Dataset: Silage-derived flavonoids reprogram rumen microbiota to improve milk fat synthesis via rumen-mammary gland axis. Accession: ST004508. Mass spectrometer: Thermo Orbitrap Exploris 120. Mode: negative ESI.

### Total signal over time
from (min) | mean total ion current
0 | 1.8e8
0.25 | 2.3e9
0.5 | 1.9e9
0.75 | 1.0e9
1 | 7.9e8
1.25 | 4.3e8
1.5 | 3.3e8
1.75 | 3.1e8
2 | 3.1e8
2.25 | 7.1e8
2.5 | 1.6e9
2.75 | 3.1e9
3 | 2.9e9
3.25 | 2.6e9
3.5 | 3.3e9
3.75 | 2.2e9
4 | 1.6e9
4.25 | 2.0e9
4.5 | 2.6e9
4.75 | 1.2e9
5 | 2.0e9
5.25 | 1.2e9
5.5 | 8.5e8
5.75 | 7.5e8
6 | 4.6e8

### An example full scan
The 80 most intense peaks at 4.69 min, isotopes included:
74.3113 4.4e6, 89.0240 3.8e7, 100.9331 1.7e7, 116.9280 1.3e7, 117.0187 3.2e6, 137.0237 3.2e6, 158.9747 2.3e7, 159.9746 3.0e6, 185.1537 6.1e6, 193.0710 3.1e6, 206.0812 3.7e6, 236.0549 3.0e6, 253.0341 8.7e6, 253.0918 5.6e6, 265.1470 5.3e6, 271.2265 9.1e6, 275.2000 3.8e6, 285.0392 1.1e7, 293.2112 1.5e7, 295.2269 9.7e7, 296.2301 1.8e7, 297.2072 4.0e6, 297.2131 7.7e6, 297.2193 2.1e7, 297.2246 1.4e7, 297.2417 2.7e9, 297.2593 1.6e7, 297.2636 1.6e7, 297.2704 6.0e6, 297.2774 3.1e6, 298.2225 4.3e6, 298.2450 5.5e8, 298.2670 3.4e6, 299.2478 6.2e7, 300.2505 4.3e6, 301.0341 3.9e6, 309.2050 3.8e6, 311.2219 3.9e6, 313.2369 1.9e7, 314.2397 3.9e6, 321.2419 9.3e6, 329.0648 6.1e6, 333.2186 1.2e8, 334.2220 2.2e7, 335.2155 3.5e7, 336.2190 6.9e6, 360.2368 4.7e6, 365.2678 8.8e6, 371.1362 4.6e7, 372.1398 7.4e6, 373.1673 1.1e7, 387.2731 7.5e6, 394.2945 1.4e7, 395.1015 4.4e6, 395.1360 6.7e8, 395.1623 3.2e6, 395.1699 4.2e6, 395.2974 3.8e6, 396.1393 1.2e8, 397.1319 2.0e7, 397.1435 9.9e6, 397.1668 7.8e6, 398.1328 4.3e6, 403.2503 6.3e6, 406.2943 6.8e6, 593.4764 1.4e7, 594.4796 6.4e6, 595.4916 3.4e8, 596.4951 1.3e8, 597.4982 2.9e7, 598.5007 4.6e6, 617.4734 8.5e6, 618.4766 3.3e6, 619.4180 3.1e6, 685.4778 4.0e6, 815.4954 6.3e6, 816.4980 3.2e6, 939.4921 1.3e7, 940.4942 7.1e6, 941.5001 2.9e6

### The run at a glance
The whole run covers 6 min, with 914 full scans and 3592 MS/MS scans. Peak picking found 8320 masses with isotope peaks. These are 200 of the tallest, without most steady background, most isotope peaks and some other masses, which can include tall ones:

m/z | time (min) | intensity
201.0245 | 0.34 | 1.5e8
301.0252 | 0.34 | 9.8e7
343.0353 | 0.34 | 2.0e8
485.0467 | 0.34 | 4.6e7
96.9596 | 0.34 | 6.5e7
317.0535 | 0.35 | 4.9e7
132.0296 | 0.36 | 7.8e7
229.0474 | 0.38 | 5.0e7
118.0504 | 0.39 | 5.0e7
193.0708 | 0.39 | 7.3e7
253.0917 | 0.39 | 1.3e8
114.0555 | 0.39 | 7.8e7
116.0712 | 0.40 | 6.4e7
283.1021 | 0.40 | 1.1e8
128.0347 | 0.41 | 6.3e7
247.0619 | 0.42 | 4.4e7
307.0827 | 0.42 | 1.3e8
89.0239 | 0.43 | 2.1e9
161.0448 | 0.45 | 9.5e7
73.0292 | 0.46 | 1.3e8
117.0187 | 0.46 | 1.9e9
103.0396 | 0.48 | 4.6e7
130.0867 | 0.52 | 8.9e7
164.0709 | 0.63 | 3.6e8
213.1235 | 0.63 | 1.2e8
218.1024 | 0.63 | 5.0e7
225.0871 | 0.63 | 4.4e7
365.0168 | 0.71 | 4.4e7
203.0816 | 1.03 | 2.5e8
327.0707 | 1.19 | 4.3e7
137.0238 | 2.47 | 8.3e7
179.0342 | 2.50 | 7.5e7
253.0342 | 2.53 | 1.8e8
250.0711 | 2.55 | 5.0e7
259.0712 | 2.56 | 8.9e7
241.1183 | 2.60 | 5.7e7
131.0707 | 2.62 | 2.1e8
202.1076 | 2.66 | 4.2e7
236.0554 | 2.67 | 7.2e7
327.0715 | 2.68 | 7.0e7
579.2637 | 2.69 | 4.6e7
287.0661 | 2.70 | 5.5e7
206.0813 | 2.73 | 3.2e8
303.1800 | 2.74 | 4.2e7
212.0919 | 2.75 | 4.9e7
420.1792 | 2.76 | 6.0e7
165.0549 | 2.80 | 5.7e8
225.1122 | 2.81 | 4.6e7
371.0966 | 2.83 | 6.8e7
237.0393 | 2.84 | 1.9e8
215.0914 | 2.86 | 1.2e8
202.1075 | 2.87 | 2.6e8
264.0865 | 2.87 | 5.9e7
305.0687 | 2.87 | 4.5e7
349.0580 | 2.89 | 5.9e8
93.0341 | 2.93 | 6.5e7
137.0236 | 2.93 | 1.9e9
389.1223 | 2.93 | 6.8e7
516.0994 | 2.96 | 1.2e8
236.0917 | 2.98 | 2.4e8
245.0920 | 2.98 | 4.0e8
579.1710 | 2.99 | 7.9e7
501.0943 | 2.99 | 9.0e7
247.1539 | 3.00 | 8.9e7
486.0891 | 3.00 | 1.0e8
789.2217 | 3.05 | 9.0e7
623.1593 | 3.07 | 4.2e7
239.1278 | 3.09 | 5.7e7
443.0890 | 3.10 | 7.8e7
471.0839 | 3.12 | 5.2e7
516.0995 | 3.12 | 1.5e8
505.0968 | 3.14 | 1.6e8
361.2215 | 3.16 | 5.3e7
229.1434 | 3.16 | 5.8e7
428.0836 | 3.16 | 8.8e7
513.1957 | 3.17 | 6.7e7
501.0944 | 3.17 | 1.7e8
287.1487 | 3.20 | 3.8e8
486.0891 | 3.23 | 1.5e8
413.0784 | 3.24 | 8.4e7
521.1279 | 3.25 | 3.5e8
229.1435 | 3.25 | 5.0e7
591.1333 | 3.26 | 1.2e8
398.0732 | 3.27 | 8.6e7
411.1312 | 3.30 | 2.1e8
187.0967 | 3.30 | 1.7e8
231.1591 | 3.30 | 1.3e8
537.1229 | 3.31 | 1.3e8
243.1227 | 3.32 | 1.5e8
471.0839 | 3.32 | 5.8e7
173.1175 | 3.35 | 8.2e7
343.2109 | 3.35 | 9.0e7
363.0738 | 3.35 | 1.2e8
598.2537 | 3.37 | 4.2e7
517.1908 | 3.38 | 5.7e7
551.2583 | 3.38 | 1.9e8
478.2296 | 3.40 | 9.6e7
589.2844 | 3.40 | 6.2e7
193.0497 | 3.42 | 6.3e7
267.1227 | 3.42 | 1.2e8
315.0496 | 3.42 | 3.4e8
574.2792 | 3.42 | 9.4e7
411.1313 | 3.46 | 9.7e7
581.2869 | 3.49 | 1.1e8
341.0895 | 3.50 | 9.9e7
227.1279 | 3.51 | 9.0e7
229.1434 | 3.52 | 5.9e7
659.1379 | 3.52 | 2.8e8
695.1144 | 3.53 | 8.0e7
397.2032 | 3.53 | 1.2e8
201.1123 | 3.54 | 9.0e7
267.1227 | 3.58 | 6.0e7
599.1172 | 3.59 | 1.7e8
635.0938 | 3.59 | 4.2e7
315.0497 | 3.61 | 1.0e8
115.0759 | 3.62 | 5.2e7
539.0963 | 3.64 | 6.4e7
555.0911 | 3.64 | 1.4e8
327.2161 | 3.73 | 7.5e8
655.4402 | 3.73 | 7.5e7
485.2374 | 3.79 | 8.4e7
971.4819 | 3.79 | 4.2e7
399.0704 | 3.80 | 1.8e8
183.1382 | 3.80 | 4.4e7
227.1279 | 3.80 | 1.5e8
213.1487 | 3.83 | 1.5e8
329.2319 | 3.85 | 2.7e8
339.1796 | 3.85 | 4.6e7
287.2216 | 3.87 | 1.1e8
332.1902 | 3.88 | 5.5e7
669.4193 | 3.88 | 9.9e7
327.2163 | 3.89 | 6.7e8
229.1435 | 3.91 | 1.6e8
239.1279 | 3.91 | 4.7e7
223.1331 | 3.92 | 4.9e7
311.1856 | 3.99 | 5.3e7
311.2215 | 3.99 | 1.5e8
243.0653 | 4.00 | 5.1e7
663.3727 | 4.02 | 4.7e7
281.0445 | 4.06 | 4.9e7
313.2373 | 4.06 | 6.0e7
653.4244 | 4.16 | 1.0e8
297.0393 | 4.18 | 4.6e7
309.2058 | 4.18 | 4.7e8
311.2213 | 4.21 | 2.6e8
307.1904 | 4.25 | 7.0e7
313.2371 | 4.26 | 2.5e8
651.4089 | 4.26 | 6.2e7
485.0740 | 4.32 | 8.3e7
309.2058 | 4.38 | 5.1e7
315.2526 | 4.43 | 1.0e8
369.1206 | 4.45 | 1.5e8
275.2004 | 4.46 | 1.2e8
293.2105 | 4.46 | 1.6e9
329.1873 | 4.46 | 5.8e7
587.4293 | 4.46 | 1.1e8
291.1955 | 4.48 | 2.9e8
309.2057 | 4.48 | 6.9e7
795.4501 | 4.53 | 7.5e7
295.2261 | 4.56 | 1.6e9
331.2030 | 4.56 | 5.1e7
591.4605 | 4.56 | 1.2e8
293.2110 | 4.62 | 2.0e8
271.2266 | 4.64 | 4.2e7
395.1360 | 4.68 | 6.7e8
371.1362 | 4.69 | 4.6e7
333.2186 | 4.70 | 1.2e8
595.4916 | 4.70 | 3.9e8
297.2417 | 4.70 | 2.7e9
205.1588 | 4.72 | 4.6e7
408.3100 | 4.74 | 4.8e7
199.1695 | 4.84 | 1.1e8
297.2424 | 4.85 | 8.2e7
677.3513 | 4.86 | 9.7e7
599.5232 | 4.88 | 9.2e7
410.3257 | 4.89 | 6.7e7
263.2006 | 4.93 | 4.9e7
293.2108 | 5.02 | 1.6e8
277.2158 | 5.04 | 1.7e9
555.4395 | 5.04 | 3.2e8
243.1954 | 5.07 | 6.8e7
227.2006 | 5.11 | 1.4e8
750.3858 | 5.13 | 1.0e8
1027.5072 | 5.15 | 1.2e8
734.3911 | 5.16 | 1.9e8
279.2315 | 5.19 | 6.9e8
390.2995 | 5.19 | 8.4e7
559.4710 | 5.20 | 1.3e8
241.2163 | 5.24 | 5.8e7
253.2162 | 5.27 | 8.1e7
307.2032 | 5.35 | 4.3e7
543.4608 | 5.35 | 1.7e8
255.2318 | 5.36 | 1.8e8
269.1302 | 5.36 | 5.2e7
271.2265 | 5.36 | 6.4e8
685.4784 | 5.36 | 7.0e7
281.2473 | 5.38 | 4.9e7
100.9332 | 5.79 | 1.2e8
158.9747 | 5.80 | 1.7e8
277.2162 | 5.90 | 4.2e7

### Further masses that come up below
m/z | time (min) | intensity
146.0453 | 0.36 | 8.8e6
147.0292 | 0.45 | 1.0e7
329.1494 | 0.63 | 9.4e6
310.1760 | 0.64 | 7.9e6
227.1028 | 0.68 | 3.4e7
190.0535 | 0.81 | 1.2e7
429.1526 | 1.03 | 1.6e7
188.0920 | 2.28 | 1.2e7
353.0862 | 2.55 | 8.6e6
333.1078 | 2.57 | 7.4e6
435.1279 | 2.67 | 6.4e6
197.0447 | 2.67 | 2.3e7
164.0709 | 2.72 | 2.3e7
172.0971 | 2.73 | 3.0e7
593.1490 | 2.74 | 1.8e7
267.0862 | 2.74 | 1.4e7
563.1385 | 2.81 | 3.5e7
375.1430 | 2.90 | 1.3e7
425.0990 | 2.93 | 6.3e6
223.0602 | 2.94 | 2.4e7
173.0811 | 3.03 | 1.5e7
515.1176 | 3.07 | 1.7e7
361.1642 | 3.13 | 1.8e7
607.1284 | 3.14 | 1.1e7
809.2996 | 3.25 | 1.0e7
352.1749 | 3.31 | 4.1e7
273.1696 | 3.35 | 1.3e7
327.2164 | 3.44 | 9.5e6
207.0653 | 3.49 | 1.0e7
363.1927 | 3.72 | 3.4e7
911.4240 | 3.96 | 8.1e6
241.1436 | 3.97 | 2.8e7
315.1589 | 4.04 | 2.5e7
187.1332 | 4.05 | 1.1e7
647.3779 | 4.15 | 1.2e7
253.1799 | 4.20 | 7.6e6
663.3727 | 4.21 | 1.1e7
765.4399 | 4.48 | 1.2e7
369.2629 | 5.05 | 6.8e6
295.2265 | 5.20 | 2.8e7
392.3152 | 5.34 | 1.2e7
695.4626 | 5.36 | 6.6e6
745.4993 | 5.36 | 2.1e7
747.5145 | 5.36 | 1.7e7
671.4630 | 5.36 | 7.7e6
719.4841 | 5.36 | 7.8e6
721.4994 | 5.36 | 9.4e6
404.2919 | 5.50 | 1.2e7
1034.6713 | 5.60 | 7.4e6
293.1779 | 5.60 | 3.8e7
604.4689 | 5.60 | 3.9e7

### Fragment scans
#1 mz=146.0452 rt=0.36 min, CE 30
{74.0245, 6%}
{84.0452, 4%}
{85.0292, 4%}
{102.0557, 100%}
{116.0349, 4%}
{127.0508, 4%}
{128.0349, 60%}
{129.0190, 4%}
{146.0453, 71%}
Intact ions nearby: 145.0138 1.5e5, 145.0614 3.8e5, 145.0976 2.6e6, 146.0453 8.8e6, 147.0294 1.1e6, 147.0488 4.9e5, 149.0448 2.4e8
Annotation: C5H9NO4, seen as [M-H]-; assigned to glutamic acid, NC(CCC(=O)O)C(=O)O. Estimated probability 0.94. Class: Carboxylic acids and derivatives.
Peaks: 146.0453 = C5H8NO4- precursor | 129.0190 = C5H5O4- (NH3 lost) | 128.0349 = C5H6NO3- (H2O lost) | 116.0349 = C4H6NO3- (CH2O lost) | 102.0557 = C4H8NO2- (CO2 lost) | 85.0292 = C4H5O2- (CH3NO2 lost) | 74.0245 = C2H4NO2- glycinate
Structure candidates for C5H9NO4 [M-H]-, most likely first: glutamic acid, NC(CCC(=O)O)C(=O)O 94% | something else 6%

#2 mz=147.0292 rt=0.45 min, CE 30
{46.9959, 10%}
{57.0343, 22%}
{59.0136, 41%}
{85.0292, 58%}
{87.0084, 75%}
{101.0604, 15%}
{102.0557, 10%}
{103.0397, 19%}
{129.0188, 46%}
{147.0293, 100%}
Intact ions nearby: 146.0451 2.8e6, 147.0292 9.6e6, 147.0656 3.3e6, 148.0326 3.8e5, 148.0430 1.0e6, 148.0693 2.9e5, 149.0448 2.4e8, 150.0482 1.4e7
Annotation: Tentative: Citramalic acid (C5H8O5, [M-H]-), CC(O)(CC(=O)O)C(=O)O, or a close isomer. Alternative with the same formula: 3-Hydroxyglutaric acid (O=C(O)CC(O)CC(=O)O). (Lipids and lipid-like molecules > Fatty Acyls).
Peaks: 147.0293 = C5H7O5- precursor | 129.0188 = C5H5O4- (H2O lost) | 103.0397 = C4H7O3- (CO2 lost) | 87.0084 = C3H3O3- (C2H4O2 lost) | 85.0292 = C4H5O2- (CH2O3 lost) | 59.0136 = C2H3O2- (C3H4O3 lost) | 57.0343 = C3H5O- (C2H2O4 lost)

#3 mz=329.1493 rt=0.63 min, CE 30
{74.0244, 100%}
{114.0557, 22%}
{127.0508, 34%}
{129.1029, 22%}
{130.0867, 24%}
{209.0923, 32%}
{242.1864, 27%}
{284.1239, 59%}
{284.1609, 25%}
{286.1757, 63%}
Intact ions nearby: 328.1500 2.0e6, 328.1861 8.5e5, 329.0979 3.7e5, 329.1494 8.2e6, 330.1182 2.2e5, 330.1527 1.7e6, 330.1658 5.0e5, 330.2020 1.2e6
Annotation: C9H11NO2, seen as [2M-H]-; assigned to Phenylalanine, NC(Cc1ccccc1)C(=O)O. Estimated probability 0.90. Class: Carboxylic acids and derivatives. This ion alone may not settle the call.
Peaks: 209.0923 = C10H13N2O3- (C8H8O lost) | 130.0867 = C6H12NO2- (C12H9NO2 lost) | 129.1029 = C6H13N2O- | 127.0508 = C5H7N2O2- | 114.0557 = C5H8NO2- | 74.0244 = C2H4NO2- glycinate

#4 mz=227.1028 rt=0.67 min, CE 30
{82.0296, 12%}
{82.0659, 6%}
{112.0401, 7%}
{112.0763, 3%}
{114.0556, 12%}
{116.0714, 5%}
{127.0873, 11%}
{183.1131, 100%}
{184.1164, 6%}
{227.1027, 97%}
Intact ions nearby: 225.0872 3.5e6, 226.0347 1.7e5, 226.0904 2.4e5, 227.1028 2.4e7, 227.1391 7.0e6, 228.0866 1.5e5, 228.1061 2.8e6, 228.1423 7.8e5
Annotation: [M-H]- of C10H16N2O4; a weak lead is Pyroglutamylvaline, CC(C)C(NC(=O)C1CCC(=O)N1)C(=O)O or something close to it. Estimated probability 0.54. Class: Carboxylic acids and derivatives.
Peaks: 227.1027 = C10H15N2O4- precursor | 183.1131 = C9H15N2O2- (CO2 lost) | 127.0873 = C6H11N2O- (C4H4O3 lost) | 116.0714 = C5H10NO2- (C5H5NO2 lost) | 114.0556 = C5H8NO2- (C5H7NO2 lost) | 112.0401 = C5H6NO2- (C5H9NO2 lost) | 82.0659 = C5H8N- (C5H7NO4 lost) | 82.0296 = C4H4NO- (C6H11NO3 lost)
Structure candidates for C10H16N2O4 [M-H]-, most likely first: Pyroglutamylvaline, CC(C)C(NC(=O)C1CCC(=O)N1)C(=O)O 19% | 2-[(5-oxopyrrolidine-2-carbonyl)amino]pentanoic acid, CCCC(NC(=O)C1CCC(=O)N1)C(=O)O 4% | something else 77%

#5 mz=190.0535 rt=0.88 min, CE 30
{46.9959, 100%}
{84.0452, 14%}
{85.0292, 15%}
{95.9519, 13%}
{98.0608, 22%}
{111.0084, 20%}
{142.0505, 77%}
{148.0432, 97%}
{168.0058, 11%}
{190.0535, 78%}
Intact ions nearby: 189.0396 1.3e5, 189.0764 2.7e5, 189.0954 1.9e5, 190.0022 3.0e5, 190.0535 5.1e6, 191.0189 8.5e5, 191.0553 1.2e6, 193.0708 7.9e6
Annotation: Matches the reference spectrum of N-acetyl-dl-methionine. Formula C7H13NO3S, ion [M-H]-, structure CSCCC(NC(C)=O)C(=O)O. Belongs to Organic acids and derivatives > Carboxylic acids and derivatives.
Peaks: 190.0535 = C7H12NO3S- precursor | 148.0432 = C5H10NO2S- (C2H2O lost) | 142.0505 = C6H8NO3- (CH4S lost) | 98.0608 = C5H8NO- (C2H4O2S lost) | 84.0452 = C4H6NO- (C3H6O2S lost) | 46.9959 = CH3S- (C6H9NO3 lost)

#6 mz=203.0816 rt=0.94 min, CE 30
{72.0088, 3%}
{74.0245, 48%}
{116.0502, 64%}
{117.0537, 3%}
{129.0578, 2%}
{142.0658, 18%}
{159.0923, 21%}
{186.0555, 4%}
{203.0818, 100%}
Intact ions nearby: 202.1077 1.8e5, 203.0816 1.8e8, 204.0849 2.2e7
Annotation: [M-H]-, C11H12N2O2, NC(Cc1c[nH]c2ccccc12)C(=O)O, Tryptophan [level 2]. Belongs to Organoheterocyclic compounds / Indoles and derivatives.
Peaks: 203.0818 = C11H11N2O2- precursor | 186.0555 = C11H8NO2- (NH3 lost) | 159.0923 = C10H11N2- (CO2 lost) | 142.0658 = C10H8N- (CH3NO2 lost) | 116.0502 = C8H6N- (piece *c1c[nH]c2ccccc12) | 74.0245 = C2H4NO2- glycinate | 72.0088 = C2H2NO2- (C9H9N lost)

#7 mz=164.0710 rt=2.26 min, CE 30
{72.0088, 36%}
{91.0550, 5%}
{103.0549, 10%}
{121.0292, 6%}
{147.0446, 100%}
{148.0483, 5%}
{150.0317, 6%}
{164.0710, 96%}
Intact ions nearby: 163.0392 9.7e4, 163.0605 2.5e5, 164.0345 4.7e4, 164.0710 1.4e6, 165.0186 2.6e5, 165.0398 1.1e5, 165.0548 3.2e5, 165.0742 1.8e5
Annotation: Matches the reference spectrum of Phenylalanine. Formula C9H11NO2, ion [M-H]-, structure NC(Cc1ccccc1)C(=O)O. Compound class: Organic acids and derivatives / Carboxylic acids and derivatives.
Peaks: 164.0710 = C9H10NO2- precursor | 147.0446 = C9H7O2- (NH3 lost) | 121.0292 = C7H5O2- (C2H5N lost) | 103.0549 = C8H7- (CH3NO2 lost) | 91.0550 = C7H7- (piece *Cc1ccccc1) | 72.0088 = C2H2NO2- (C7H8 lost)

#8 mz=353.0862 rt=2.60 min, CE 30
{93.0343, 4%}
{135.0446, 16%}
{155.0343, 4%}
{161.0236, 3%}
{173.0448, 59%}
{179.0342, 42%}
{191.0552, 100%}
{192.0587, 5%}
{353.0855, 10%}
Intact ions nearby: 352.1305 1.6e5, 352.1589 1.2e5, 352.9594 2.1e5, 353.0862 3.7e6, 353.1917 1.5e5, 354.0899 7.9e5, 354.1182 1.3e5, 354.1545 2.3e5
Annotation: [M-H]-, C16H18O9, O=C(C=Cc1ccc(O)c(O)c1)OC1C(O)CC(O)(C(=O)O)CC1O, Cryptochlorogenic acid [level 2]. Belongs to Organic oxygen compounds > Organooxygen compounds.
Peaks: 353.0855 = C16H17O9- precursor | 191.0552 = C7H11O6- quinate | 179.0342 = C9H7O4- caffeate | 173.0448 = C7H9O5- (piece *C1C(O)CC(O)(C(=O)O)CC1O) | 155.0343 = C7H7O4- (C9H10O5 lost) | 135.0446 = C8H7O2- (piece *C=Cc1ccc(O)c(O)c1) | 93.0343 = C6H5O-

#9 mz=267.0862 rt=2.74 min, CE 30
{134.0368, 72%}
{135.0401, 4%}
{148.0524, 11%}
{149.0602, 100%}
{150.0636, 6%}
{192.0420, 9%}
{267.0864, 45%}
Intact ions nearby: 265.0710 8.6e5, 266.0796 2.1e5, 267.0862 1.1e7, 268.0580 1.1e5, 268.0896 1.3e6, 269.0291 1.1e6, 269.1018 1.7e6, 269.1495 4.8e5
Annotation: [M-H]- of C13H16O6; best candidate, uncertain: COc1cc(C=CC(=O)O)ccc1OCC(O)CO. Estimated probability 0.68. Class: Cinnamic acids and derivatives.
Peaks: 267.0864 = C13H15O6- precursor | 149.0602 = C9H9O2- (C4H6O4 lost) | 148.0524 = C9H8O2-• | 134.0368 = C8H6O2-•
Structure candidates for C13H16O6 [M-H]-, most likely first: COc1cc(C=CC(=O)O)ccc1OCC(O)CO 68% | 1-feruloyl-glycerol, COc1cc(C=CC(=O)OCC(O)CO)ccc1O 3% | something else 29%

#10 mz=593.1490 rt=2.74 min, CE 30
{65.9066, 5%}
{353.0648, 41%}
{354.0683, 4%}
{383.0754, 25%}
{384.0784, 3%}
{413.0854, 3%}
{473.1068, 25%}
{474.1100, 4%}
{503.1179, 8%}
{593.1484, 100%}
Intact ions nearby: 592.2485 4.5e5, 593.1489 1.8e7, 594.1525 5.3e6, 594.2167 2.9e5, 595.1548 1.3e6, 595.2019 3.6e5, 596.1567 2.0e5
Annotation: Neutral formula C27H30O15 ([M-H]-); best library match Vicenin 2, SMILES O=c1cc(-c2ccc(O)cc2)oc2c(C3OC(CO)C(O)C(O)C3O)c(O)c(C3OC(CO)C(O)C(O)C3O)c(O)c12. (Flavonoids).
Peaks: 593.1484 = C27H29O15- precursor | 503.1179 = C24H23O12- (C3H6O3 lost) | 473.1068 = C23H21O11- (C4H8O4 lost) | 413.0854 = C21H17O9- (C6H12O6 lost) | 383.0754 = C20H15O8- | 353.0648 = C19H13O7-

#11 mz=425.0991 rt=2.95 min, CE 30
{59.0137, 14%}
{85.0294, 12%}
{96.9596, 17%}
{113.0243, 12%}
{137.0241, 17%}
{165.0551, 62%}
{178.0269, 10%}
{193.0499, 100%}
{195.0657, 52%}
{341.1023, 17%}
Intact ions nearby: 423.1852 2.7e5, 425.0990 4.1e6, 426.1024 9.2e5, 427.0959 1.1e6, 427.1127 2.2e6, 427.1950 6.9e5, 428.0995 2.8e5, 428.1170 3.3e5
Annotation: [M+Cl]- of C20H22O8; a weak lead is Erythro-guaiacylglycerol-, COc1cc(C(O)C(CO)Oc2ccc(C=CC(=O)O)cc2OC)ccc1O or something close to it. Estimated probability 0.52.
Peaks: 341.1023 = C19H17O6- | 195.0657 = C10H11O4- | 193.0499 = C10H9O4- | 178.0269 = C9H6O4-• | 165.0551 = C9H9O3- | 137.0241 = C7H5O3- | 113.0243 = C5H5O3- | 85.0294 = C4H5O2- | 59.0137 = C2H3O2-
Structure candidates for C20H22O8 [M+Cl]-, most likely first: Erythro-guaiacylglycerol-, COc1cc(C(O)C(CO)Oc2ccc(C=CC(=O)O)cc2OC)ccc1O 40% | something else 60%

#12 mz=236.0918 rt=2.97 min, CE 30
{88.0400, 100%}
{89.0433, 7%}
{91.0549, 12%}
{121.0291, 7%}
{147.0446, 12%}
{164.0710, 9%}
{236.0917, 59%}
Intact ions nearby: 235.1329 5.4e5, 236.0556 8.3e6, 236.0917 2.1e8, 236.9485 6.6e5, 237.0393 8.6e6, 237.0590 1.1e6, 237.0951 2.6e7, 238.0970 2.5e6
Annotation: Level 2: N-lactoyl-phenylalanine | C12H15NO4 | [M-H]- | C(c1ccccc1)C(NC(=O)C(C)O)C(=O)O. Class: Carboxylic acids and derivatives.
Peaks: 236.0917 = C12H14NO4- precursor | 164.0710 = C9H10NO2- (piece *NC(Cc1ccccc1)C(=O)O) | 147.0446 = C9H7O2- (piece *C(Cc1ccccc1)C(=O)O) | 91.0549 = C7H7- (piece *Cc1ccccc1) | 88.0400 = C3H6NO2- (C9H8O2 lost)

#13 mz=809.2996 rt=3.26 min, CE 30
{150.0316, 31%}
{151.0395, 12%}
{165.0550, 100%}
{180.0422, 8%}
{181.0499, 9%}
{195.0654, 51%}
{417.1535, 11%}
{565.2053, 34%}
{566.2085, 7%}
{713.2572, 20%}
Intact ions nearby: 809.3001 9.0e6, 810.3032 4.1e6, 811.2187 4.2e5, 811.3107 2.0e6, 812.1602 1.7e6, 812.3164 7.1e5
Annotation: [M-H]- of C42H50O16; a weak lead is COc1cc(C(O)C(CO)Oc2c(OC)cc(C3OCC4C(c5cc(OC)c(OC(CO)C(O)c6ccc(O)c(OC)c6)c(OC)c5)OCC34)cc2OC)ccc1O or something close to it. Estimated probability 0.52.
Peaks: 713.2572 = C40H41O12- | 565.2053 = C31H33O10- | 417.1535 = C22H25O8- | 195.0654 = C10H11O4- | 181.0499 = C9H9O4- | 165.0550 = C9H9O3- | 151.0395 = C8H7O3- | 150.0316 = C8H6O3-•
Structure candidates for C42H50O16 [M-H]-, most likely first: COc1cc(C(O)C(CO)Oc2c(OC)cc(C3OCC4C(c5cc(OC)c(OC(CO)C(O)c6ccc(O)c(OC)c6)c(OC)c5)OCC34)cc2OC)ccc1O 17% | COc1cc(C(O)C(CO)Oc2ccc(C(O)C(CO)Oc3c(OC)cc(C4OCC5C(c6cc(OC)c(O)c(OC)c6)OCC45)cc3OC)cc2OC)ccc1O 8% | COc1cc(C(O)C(CO)Oc2c(OC)cc(C3OCC4C(c5cc(OC)c(OC(CO)C(O)c6cccc(O)c6OC)c(OC)c5)OCC34)cc2OC)ccc1O 3% | something else 72%

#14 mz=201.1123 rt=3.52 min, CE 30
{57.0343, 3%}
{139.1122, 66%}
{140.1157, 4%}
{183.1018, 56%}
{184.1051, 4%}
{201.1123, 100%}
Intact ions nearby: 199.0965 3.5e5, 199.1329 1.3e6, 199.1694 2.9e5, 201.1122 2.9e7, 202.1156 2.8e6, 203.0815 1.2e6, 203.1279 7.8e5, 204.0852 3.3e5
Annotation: Neutral formula C10H18O4 ([M-H]-); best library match Sebacic acid, SMILES O=C(O)CCCCCCCCC(=O)O. Class: Fatty Acyls.
Peaks: 201.1123 = C10H17O4- precursor | 183.1018 = C10H15O3- (H2O lost) | 139.1122 = C9H15O- (CH2O3 lost) | 57.0343 = C3H5O- (C7H12O3 lost)

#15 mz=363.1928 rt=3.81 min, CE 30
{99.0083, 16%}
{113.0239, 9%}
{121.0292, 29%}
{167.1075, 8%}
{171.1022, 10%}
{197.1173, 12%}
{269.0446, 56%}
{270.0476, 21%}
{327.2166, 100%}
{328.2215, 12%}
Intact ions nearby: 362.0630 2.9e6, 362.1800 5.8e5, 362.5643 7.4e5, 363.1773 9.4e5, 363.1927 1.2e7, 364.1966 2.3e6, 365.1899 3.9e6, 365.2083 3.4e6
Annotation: A weak lead: FA 18:2;O3, C18H32O5, [M+Cl]-. This ion alone may not settle the call. Estimated probability 0.63.
Peaks: 327.2166 = C18H31O5- (HCl lost) | 197.1173 = C11H17O3- (C7H15ClO2 lost) | 171.1022 = C9H15O3- (C9H17ClO2 lost) | 167.1075 = C10H15O2- (C8H17ClO3 lost) | 121.0292 = C7H5O2- | 113.0239 = C5H5O3- | 99.0083 = C4H3O3-

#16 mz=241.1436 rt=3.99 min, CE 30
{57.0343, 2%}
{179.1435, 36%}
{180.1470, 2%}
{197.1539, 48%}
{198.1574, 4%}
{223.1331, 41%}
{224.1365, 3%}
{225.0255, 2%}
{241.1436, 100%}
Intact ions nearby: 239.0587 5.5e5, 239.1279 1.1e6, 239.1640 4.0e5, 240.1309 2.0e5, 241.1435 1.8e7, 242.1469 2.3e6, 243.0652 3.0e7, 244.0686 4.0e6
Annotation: A weak lead: FA 13:2;O2, C13H22O4, [M-H]-. Estimated probability 0.58.
Peaks: 241.1436 = C13H21O4- precursor | 223.1331 = C13H19O3- (H2O lost) | 197.1539 = C12H21O2- (CO2 lost) | 179.1435 = C12H19O- (CH2O3 lost)

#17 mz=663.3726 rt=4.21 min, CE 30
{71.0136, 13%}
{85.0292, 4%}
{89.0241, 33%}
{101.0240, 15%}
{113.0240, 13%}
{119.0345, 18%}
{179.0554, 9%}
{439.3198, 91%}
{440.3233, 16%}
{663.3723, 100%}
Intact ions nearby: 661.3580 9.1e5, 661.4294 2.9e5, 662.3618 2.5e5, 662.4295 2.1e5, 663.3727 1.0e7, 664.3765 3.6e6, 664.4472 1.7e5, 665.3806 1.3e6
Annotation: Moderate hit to Medicagenic acid 3-O-beta-D-glucoside, CC1(C)CCC2(C(=O)O)CCC3(C)C(=CCC4C5(C)CC(O)C(OC6OC(CO)C(O)C(O)C6O)C(C)(C(=O)O)C5CCC43C)C2C1; C36H56O11 as [M-H]-. The formula is firmer than the structure. Compound class: Lipids and lipid-like molecules > Prenol lipids.
Peaks: 663.3723 = C36H55O11- precursor | 439.3198 = C29H43O3- | 179.0554 = C6H11O6- | 113.0240 = C5H5O3- | 89.0241 = C3H5O3-

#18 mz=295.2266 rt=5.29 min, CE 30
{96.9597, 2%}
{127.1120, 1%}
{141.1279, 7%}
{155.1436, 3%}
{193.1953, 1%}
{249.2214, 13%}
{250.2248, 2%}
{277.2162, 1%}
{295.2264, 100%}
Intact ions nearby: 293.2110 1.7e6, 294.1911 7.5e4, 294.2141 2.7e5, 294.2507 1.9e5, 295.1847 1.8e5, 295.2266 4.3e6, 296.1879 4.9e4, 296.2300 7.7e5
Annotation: C18H32O3, seen as [M-H]-: FA 18:2;O. Compound class: fatty acid.
Peaks: 295.2264 = C18H31O3- precursor | 277.2162 = C18H29O2- (H2O lost) | 249.2214 = C17H29O- (CH2O2 lost) | 155.1436 = C10H19O- (C8H12O2 lost) | 141.1279 = C9H17O- (C9H14O2 lost) | 127.1120 = C8H15O- (C10H16O2 lost)

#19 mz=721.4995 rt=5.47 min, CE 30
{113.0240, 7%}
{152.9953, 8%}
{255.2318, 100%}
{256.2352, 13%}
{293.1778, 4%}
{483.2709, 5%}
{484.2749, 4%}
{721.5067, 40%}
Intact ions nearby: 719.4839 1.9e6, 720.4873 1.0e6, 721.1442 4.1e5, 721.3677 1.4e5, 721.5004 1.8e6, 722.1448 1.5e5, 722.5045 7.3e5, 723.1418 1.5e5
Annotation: Fragments are those of a phosphatidylglycerol (or its isomer BMP). Mass fits PG 16:0_16:0, C38H75O10P, as [M-H]-. Branching and the place of the chain on the backbone are not determined.
Peaks: 721.5067 = C38H74O10P- precursor | 483.2709 = C22H44O9P- | 255.2318 = C16H31O2- | 152.9953 = C3H6O5P- | 113.0240 = C5H5O3-

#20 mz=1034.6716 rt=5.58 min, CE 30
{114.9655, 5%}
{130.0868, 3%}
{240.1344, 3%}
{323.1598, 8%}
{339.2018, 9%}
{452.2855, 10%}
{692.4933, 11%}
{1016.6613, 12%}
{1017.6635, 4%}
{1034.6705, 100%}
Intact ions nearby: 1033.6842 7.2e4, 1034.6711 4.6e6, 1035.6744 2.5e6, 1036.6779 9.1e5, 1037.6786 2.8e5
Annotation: [M-H]- of C53H93N7O13: Surfactin C, CC(C)CCCCCCCCCC1CC(O)=NC(CCC(=O)O)C(O)=NC(CC(C)C)C(O)=NC(CC(C)C)C(O)=NC(C(C)C)C(O)=NC(CC(=O)O)C(O)=NC(CC(C)C)C(O)=NC(CC(C)C)C(=O)O1, or an isomer much like it. Estimated probability 0.92. Class: Peptidomimetics.
Peaks: 1034.6705 = C53H92N7O13- precursor | 1016.6613 = C53H90N7O12- (H2O lost) | 323.1598 = C16H23N2O5- | 240.1344 = C11H18N3O3- | 130.0868 = C6H12NO2-
Structure candidates for C53H93N7O13 [M-H]-, most likely first: Surfactin C, CC(C)CCCCCCCCCC1CC(O)=NC(CCC(=O)O)C(O)=NC(CC(C)C)C(O)=NC(CC(C)C)C(O)=NC(C(C)C)C(O)=NC(CC(=O)O)C(O)=NC(CC(C)C)C(O)=NC(CC(C)C)C(=O)O1 44% | CC(C)CCCCCCCCCCC1OC(=O)C(CC(C)C)NC(=O)C(CC(C)C)NC(=O)C(CC(=O)O)NC(=O)C(C(C)C)NC(=O)C(CC(C)C)NC(=O)C(CC(C)C)NC(=O)C(CCC(=O)O)NC1=O 14% | CCC(C)CCCCCCCCC1CC(O)=NC(CCC(=O)O)C(O)=NC(CC(C)C)C(O)=NC(CC(C)C)C(O)=NC(C(C)C)C(O)=NC(CC(=O)O)C(O)=NC(CC(C)C)C(O)=NC(CC(C)C)C(=O)O1 7% | CCCCCCCCCCCCC1CC(=O)NC(CCC(=O)O)C(=O)NC(CC(C)C)C(=O)NC(CC(C)C)C(=O)NC(C(C)C)C(=O)NC(CC(=O)O)C(=O)NC(CC(C)C)C(=O)NC(CC(C)C)C(=O)O1 5% | Esperin, CCCCCCCCCCCCC1CC(=O)NC(CCC(=O)O)C(=O)NC(CC(C)C)C(=O)NC(CC(C)C)C(=O)NC(C(C)C)C(=O)NC(C(=O)NC(CC(C)C)C(=O)NC(CC(C)C)C(=O)O)CC(=O)O1 4% | something else 26%

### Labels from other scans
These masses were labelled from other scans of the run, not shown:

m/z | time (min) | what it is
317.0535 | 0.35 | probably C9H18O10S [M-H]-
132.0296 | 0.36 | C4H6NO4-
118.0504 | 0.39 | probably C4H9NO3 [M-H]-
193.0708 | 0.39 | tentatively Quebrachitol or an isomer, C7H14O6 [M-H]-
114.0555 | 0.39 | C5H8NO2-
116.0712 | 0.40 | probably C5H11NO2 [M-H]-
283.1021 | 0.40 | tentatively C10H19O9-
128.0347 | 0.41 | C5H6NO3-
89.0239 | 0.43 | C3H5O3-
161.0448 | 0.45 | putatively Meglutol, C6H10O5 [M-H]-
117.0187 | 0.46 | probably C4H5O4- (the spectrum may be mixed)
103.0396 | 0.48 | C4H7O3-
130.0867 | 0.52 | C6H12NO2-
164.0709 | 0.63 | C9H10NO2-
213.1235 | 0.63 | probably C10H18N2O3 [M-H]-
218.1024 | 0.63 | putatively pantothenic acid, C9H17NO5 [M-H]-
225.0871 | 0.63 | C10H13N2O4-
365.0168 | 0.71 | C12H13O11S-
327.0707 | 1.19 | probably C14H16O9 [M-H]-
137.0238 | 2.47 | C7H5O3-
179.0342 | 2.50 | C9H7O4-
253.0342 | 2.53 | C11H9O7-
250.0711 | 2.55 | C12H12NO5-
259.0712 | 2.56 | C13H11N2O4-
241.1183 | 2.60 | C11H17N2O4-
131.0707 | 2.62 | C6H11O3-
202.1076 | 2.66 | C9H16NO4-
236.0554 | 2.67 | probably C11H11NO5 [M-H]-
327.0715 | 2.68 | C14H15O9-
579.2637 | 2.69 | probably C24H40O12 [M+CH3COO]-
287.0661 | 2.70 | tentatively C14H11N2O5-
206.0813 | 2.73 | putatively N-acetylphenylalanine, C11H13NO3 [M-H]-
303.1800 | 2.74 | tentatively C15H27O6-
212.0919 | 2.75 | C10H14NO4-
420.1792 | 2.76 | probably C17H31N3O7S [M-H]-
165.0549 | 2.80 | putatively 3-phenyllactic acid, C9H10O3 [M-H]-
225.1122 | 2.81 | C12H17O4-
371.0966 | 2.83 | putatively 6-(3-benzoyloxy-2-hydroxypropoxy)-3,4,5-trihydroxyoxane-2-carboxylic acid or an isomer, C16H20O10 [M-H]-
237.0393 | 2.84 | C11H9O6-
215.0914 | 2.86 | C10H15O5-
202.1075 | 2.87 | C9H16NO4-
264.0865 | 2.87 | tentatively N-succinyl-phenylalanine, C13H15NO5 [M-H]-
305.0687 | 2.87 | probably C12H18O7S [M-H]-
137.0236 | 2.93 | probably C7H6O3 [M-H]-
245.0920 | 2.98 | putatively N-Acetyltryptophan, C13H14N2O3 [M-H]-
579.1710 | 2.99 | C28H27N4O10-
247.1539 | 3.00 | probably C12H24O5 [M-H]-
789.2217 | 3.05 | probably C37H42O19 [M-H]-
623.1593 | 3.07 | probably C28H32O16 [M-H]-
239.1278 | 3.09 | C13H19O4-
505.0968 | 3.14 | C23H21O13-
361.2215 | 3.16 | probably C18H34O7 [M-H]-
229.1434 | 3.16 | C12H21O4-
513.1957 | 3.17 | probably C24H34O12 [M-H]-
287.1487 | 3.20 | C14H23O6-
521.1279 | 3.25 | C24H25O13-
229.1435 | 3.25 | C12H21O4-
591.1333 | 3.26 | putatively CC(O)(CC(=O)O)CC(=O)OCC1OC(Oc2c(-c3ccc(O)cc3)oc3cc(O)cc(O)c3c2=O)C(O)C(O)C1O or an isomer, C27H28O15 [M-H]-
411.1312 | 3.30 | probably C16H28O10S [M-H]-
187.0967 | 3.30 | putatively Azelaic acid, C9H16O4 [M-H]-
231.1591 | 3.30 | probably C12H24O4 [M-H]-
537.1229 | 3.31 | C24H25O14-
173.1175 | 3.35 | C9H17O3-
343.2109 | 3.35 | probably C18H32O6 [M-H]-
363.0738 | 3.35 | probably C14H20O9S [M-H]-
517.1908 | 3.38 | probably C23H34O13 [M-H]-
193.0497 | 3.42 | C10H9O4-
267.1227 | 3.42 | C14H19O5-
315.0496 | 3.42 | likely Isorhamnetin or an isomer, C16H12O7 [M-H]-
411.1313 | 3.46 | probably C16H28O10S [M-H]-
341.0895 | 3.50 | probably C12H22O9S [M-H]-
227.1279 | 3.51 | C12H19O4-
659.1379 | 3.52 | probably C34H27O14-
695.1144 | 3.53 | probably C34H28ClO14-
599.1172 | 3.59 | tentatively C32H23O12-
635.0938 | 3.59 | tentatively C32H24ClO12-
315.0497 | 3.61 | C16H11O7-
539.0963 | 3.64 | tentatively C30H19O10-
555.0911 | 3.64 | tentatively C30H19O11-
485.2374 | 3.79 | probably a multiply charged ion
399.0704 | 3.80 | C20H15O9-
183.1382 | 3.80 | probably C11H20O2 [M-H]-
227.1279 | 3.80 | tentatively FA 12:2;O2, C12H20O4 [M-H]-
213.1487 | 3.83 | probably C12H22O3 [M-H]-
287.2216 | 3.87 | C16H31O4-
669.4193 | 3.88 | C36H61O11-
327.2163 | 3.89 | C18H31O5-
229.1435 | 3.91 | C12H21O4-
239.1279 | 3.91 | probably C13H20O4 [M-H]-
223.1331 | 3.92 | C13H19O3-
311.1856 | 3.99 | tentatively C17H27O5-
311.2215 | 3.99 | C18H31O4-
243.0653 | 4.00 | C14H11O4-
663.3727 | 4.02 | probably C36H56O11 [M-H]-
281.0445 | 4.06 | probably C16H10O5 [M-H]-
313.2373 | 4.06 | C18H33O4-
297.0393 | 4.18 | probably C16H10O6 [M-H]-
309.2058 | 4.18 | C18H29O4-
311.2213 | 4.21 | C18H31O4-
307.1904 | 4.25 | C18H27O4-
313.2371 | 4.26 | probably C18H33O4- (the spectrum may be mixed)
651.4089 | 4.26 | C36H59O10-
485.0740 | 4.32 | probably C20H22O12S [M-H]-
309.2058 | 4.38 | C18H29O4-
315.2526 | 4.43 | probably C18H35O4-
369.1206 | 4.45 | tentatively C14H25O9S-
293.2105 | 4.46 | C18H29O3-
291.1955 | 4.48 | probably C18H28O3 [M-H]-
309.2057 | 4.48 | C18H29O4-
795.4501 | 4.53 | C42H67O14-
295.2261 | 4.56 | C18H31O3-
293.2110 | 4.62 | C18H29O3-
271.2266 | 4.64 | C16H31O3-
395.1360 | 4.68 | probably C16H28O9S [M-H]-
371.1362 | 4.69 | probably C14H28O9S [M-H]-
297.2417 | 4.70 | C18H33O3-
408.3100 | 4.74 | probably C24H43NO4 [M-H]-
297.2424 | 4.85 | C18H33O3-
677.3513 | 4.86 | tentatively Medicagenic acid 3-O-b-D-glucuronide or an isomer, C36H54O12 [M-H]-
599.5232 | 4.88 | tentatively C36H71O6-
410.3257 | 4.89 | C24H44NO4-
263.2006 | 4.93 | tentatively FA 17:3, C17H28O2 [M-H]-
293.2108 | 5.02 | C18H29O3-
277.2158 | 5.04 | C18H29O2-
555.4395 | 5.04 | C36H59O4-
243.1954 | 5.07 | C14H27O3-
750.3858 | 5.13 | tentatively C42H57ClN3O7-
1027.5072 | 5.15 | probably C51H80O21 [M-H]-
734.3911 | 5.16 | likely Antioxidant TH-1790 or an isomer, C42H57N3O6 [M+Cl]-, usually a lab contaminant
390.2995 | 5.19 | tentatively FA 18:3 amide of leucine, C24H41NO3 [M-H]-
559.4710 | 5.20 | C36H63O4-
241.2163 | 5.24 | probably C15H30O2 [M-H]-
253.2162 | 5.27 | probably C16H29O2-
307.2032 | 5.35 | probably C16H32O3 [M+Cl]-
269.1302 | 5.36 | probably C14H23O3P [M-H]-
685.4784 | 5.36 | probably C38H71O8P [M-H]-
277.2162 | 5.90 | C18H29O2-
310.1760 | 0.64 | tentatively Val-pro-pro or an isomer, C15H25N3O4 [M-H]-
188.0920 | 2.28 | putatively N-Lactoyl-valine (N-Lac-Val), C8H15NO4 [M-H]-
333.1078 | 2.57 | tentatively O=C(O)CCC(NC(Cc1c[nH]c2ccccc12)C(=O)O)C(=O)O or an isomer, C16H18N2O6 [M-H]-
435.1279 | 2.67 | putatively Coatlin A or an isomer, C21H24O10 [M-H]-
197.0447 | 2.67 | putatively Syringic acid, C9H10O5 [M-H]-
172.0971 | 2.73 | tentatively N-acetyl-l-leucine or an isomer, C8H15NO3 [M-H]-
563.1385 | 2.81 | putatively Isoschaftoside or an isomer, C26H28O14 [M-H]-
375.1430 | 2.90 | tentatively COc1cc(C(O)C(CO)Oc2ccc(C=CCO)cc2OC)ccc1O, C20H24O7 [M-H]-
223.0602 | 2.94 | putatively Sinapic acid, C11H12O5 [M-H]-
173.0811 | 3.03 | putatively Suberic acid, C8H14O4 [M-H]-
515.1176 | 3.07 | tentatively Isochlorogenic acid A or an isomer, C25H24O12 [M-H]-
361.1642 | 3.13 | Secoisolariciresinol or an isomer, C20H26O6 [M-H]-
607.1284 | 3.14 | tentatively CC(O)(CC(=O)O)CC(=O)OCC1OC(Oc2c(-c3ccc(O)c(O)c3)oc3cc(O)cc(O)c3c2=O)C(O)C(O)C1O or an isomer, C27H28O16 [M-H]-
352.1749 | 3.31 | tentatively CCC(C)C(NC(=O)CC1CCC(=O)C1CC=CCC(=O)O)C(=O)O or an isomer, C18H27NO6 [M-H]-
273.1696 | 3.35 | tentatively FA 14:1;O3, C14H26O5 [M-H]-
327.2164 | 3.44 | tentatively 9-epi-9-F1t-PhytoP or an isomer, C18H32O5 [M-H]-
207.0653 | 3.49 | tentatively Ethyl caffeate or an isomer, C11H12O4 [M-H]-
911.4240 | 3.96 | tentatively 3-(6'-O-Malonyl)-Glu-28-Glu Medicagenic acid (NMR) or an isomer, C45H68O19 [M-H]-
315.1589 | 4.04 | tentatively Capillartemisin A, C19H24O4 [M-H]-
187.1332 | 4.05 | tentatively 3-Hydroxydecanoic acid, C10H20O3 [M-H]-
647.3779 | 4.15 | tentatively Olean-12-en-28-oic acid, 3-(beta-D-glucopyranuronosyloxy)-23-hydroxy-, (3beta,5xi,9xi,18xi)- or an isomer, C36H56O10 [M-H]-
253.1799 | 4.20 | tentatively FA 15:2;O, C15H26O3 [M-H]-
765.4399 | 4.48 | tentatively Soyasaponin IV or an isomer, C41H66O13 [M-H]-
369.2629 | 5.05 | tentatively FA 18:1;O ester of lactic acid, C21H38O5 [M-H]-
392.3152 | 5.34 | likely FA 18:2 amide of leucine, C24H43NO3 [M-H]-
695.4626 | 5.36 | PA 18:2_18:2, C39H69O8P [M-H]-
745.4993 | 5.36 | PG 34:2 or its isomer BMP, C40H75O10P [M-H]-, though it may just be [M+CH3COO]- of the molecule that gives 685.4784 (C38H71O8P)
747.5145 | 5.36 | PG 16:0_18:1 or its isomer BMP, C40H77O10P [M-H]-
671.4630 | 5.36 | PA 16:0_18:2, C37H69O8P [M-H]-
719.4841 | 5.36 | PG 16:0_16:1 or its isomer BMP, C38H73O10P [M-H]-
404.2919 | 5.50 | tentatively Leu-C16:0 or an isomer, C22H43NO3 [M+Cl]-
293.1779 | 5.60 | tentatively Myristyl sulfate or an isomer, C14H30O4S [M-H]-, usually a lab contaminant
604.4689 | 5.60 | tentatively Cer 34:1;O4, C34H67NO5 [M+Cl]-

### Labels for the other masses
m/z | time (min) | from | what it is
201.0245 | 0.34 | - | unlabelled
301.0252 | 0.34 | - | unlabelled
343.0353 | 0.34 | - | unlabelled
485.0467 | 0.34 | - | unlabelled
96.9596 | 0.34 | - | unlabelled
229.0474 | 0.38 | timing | probably [M+Cl]- of the molecule that gives 193.0708 (tentatively Quebrachitol or an isomer)
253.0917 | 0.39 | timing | probably [M+CH3COO]- of the molecule that gives 193.0708 (tentatively Quebrachitol or an isomer)
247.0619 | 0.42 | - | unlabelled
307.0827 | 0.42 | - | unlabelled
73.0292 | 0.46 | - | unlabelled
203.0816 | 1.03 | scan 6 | putatively Tryptophan, C11H12N2O2 [M-H]-
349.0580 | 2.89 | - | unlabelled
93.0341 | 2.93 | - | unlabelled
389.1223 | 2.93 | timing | probably [M-H]- of the molecule that gives 425.0990 (tentatively Erythro-guaiacylglycerol- or an isomer)
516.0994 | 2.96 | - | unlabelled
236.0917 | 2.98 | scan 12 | putatively N-lactoyl-phenylalanine, C12H15NO4 [M-H]-
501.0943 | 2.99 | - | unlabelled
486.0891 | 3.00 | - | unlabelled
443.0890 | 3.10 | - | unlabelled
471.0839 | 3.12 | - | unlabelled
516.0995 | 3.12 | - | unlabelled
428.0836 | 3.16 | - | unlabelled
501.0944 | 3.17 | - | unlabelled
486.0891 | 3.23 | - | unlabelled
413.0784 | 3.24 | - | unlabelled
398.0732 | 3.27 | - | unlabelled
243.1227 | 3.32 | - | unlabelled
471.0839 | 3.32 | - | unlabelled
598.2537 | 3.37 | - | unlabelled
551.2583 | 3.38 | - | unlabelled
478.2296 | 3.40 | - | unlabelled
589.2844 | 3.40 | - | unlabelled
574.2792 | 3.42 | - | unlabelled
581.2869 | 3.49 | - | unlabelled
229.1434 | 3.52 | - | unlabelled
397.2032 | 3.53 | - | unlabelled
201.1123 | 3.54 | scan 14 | putatively Sebacic acid, C10H18O4 [M-H]-
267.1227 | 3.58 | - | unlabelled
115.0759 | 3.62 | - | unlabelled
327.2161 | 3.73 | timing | probably [M-H]- of the molecule that gives 363.1927 (tentatively FA 18:2;O3)
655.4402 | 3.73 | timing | probably [2M-H]- of the molecule that gives 363.1927 (tentatively FA 18:2;O3)
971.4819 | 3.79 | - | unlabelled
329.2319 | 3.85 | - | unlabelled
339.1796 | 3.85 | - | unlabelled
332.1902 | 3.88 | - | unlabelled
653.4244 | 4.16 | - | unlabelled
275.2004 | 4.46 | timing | probably [M-H-H2O]- of the molecule that gives 293.2105 (C18H30O3)
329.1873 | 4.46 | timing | probably [M+Cl]- of the molecule that gives 293.2105 (C18H30O3)
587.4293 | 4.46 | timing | probably [2M-H]- of the molecule that gives 293.2105 (C18H30O3)
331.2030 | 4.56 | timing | probably [M+Cl]- of the molecule that gives 295.2261 (C18H32O3)
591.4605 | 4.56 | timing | probably [2M-H]- of the molecule that gives 295.2261 (C18H32O3)
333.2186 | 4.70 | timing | probably [M+Cl]- of the molecule that gives 297.2417 (C18H34O3)
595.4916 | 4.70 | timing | probably [2M-H]- of the molecule that gives 297.2417 (C18H34O3)
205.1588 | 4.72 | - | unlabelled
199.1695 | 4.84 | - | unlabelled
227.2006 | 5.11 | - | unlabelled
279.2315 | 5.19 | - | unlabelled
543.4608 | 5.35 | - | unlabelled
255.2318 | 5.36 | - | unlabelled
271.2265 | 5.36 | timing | probably [M-H]- of the molecule that gives 307.2032 (C16H32O3)
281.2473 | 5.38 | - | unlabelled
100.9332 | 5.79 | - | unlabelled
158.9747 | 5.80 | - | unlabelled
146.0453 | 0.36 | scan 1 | glutamic acid, C5H9NO4 [M-H]-
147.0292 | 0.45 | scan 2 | tentatively Citramalic acid or an isomer, C5H8O5 [M-H]-
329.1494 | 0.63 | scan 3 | likely Phenylalanine, C9H11NO2 [2M-H]-
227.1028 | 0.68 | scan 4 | tentatively Pyroglutamylvaline or an isomer, C10H16N2O4 [M-H]-
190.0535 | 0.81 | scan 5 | putatively N-acetyl-dl-methionine, C7H13NO3S [M-H]-
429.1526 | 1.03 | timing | probably [2M+Na-2H]- of the molecule that gives 203.0816 (putatively Tryptophan)
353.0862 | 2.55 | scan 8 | putatively Cryptochlorogenic acid, C16H18O9 [M-H]-
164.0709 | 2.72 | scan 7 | putatively Phenylalanine, C9H11NO2 [M-H]-
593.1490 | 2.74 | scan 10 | putatively Vicenin 2, C27H30O15 [M-H]-
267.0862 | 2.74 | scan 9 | tentatively COc1cc(C=CC(=O)O)ccc1OCC(O)CO, C13H16O6 [M-H]-
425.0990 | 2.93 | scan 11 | tentatively Erythro-guaiacylglycerol- or an isomer, C20H22O8 [M+Cl]-
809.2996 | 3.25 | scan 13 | tentatively COc1cc(C(O)C(CO)Oc2c(OC)cc(C3OCC4C(c5cc(OC)c(OC(CO)C(O)c6ccc(O)c(OC)c6)c(OC)c5)OCC34)cc2OC)ccc1O or an isomer, C42H50O16 [M-H]-
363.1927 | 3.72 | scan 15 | tentatively FA 18:2;O3, C18H32O5 [M+Cl]-
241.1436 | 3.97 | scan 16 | tentatively FA 13:2;O2, C13H22O4 [M-H]-
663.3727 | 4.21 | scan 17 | tentatively Medicagenic acid 3-O-beta-D-glucoside or an isomer, C36H56O11 [M-H]-
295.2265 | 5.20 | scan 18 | putatively FA 18:2;O, C18H32O3 [M-H]-
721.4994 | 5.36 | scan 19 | PG 16:0_16:0 or its isomer BMP, C38H75O10P [M-H]-
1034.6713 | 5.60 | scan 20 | Surfactin C or an isomer, C53H93N7O13 [M-H]-

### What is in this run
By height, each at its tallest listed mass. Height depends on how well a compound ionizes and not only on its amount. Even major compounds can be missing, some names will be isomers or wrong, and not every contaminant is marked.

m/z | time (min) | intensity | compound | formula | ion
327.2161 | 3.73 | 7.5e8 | tentatively FA 18:2;O3 | C18H32O5 | probably [M-H]-
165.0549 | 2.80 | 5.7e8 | putatively 3-phenyllactic acid | C9H10O3 | [M-H]-
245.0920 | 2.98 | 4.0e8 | putatively N-Acetyltryptophan | C13H14N2O3 | [M-H]-
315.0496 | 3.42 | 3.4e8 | likely Isorhamnetin or an isomer | C16H12O7 | [M-H]-
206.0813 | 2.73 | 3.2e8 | putatively N-acetylphenylalanine | C11H13NO3 | [M-H]-
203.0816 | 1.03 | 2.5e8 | putatively Tryptophan | C11H12N2O2 | [M-H]-
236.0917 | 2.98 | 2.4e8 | putatively N-lactoyl-phenylalanine | C12H15NO4 | [M-H]-
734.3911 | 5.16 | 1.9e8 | likely Antioxidant TH-1790 or an isomer, usually a lab contaminant | C42H57N3O6 | [M+Cl]-
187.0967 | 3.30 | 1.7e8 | putatively Azelaic acid | C9H16O4 | [M-H]-
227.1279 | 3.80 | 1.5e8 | tentatively FA 12:2;O2 | C12H20O4 | [M-H]-
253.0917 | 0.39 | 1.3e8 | tentatively Quebrachitol or an isomer | C7H14O6 | probably [M+CH3COO]-
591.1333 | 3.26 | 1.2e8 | putatively CC(O)(CC(=O)O)CC(=O)OCC1OC(Oc2c(-c3ccc(O)cc3)oc3cc(O)cc(O)c3c2=O)C(O)C(O)C1O or an isomer | C27H28O15 | [M-H]-
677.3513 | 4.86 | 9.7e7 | tentatively Medicagenic acid 3-O-b-D-glucuronide or an isomer | C36H54O12 | [M-H]-
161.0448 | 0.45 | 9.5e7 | putatively Meglutol | C6H10O5 | [M-H]-
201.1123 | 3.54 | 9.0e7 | putatively Sebacic acid | C10H18O4 | [M-H]-
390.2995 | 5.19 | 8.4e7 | tentatively FA 18:3 amide of leucine | C24H41NO3 | [M-H]-
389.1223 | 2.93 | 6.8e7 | tentatively Erythro-guaiacylglycerol- or an isomer | C20H22O8 | probably [M-H]-
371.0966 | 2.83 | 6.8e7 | putatively 6-(3-benzoyloxy-2-hydroxypropoxy)-3,4,5-trihydroxyoxane-2-carboxylic acid or an isomer | C16H20O10 | [M-H]-
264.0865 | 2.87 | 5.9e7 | tentatively N-succinyl-phenylalanine | C13H15NO5 | [M-H]-
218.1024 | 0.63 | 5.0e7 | putatively pantothenic acid | C9H17NO5 | [M-H]-
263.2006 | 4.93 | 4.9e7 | tentatively FA 17:3 | C17H28O2 | [M-H]-
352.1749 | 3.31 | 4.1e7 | tentatively CCC(C)C(NC(=O)CC1CCC(=O)C1CC=CCC(=O)O)C(=O)O or an isomer | C18H27NO6 | [M-H]-
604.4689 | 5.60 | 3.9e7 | tentatively Cer 34:1;O4 | C34H67NO5 | [M+Cl]-
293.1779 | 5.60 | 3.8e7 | tentatively Myristyl sulfate or an isomer, usually a lab contaminant | C14H30O4S | [M-H]-
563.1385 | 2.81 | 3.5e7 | putatively Isoschaftoside or an isomer | C26H28O14 | [M-H]-
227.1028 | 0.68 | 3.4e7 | tentatively Pyroglutamylvaline or an isomer | C10H16N2O4 | [M-H]-
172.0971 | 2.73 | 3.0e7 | tentatively N-acetyl-l-leucine or an isomer | C8H15NO3 | [M-H]-
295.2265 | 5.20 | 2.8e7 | putatively FA 18:2;O | C18H32O3 | [M-H]-
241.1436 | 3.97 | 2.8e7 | tentatively FA 13:2;O2 | C13H22O4 | [M-H]-
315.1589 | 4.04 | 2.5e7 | tentatively Capillartemisin A | C19H24O4 | [M-H]-
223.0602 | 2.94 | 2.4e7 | putatively Sinapic acid | C11H12O5 | [M-H]-
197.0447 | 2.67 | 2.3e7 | putatively Syringic acid | C9H10O5 | [M-H]-
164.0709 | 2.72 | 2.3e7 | putatively Phenylalanine | C9H11NO2 | [M-H]-
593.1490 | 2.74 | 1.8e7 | putatively Vicenin 2 | C27H30O15 | [M-H]-
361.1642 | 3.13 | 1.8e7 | Secoisolariciresinol or an isomer | C20H26O6 | [M-H]-
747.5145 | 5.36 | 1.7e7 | PG 16:0_18:1 or its isomer BMP | C40H77O10P | [M-H]-
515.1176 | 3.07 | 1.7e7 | tentatively Isochlorogenic acid A or an isomer | C25H24O12 | [M-H]-
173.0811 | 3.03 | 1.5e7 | putatively Suberic acid | C8H14O4 | [M-H]-
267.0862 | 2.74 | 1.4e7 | tentatively COc1cc(C=CC(=O)O)ccc1OCC(O)CO | C13H16O6 | [M-H]-
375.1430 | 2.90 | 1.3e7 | tentatively COc1cc(C(O)C(CO)Oc2ccc(C=CCO)cc2OC)ccc1O | C20H24O7 | [M-H]-
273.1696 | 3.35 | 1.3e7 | tentatively FA 14:1;O3 | C14H26O5 | [M-H]-
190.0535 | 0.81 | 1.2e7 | putatively N-acetyl-dl-methionine | C7H13NO3S | [M-H]-
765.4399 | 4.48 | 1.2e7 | tentatively Soyasaponin IV or an isomer | C41H66O13 | [M-H]-
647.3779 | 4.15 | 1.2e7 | tentatively Olean-12-en-28-oic acid, 3-(beta-D-glucopyranuronosyloxy)-23-hydroxy-, (3beta,5xi,9xi,18xi)- or an isomer | C36H56O10 | [M-H]-
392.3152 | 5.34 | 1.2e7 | likely FA 18:2 amide of leucine | C24H43NO3 | [M-H]-
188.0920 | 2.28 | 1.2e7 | putatively N-Lactoyl-valine (N-Lac-Val) | C8H15NO4 | [M-H]-
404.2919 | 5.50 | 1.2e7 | tentatively Leu-C16:0 or an isomer | C22H43NO3 | [M+Cl]-
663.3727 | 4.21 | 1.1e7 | tentatively Medicagenic acid 3-O-beta-D-glucoside or an isomer | C36H56O11 | [M-H]-
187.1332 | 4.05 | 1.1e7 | tentatively 3-Hydroxydecanoic acid | C10H20O3 | [M-H]-
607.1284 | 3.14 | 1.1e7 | tentatively CC(O)(CC(=O)O)CC(=O)OCC1OC(Oc2c(-c3ccc(O)c(O)c3)oc3cc(O)cc(O)c3c2=O)C(O)C(O)C1O or an isomer | C27H28O16 | [M-H]-
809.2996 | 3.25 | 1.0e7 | tentatively COc1cc(C(O)C(CO)Oc2c(OC)cc(C3OCC4C(c5cc(OC)c(OC(CO)C(O)c6ccc(O)c(OC)c6)c(OC)c5)OCC34)cc2OC)ccc1O or an isomer | C42H50O16 | [M-H]-
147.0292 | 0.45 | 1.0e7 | tentatively Citramalic acid or an isomer | C5H8O5 | [M-H]-
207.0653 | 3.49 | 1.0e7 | tentatively Ethyl caffeate or an isomer | C11H12O4 | [M-H]-
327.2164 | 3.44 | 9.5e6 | tentatively 9-epi-9-F1t-PhytoP or an isomer | C18H32O5 | [M-H]-
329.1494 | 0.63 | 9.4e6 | likely Phenylalanine | C9H11NO2 | [2M-H]-
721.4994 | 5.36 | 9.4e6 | PG 16:0_16:0 or its isomer BMP | C38H75O10P | [M-H]-
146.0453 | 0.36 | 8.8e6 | glutamic acid | C5H9NO4 | [M-H]-
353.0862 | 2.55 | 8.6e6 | putatively Cryptochlorogenic acid | C16H18O9 | [M-H]-
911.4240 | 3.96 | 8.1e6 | tentatively 3-(6'-O-Malonyl)-Glu-28-Glu Medicagenic acid (NMR) or an isomer | C45H68O19 | [M-H]-
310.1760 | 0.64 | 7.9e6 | tentatively Val-pro-pro or an isomer | C15H25N3O4 | [M-H]-
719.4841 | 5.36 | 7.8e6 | PG 16:0_16:1 or its isomer BMP | C38H73O10P | [M-H]-
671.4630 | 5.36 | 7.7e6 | PA 16:0_18:2 | C37H69O8P | [M-H]-
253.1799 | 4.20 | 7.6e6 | tentatively FA 15:2;O | C15H26O3 | [M-H]-
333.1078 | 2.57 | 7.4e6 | tentatively O=C(O)CCC(NC(Cc1c[nH]c2ccccc12)C(=O)O)C(=O)O or an isomer | C16H18N2O6 | [M-H]-
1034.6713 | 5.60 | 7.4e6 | Surfactin C or an isomer | C53H93N7O13 | [M-H]-
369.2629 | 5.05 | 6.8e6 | tentatively FA 18:1;O ester of lactic acid | C21H38O5 | [M-H]-
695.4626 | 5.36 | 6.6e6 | PA 18:2_18:2 | C39H69O8P | [M-H]-
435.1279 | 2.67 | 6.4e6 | putatively Coatlin A or an isomer | C21H24O10 | [M-H]-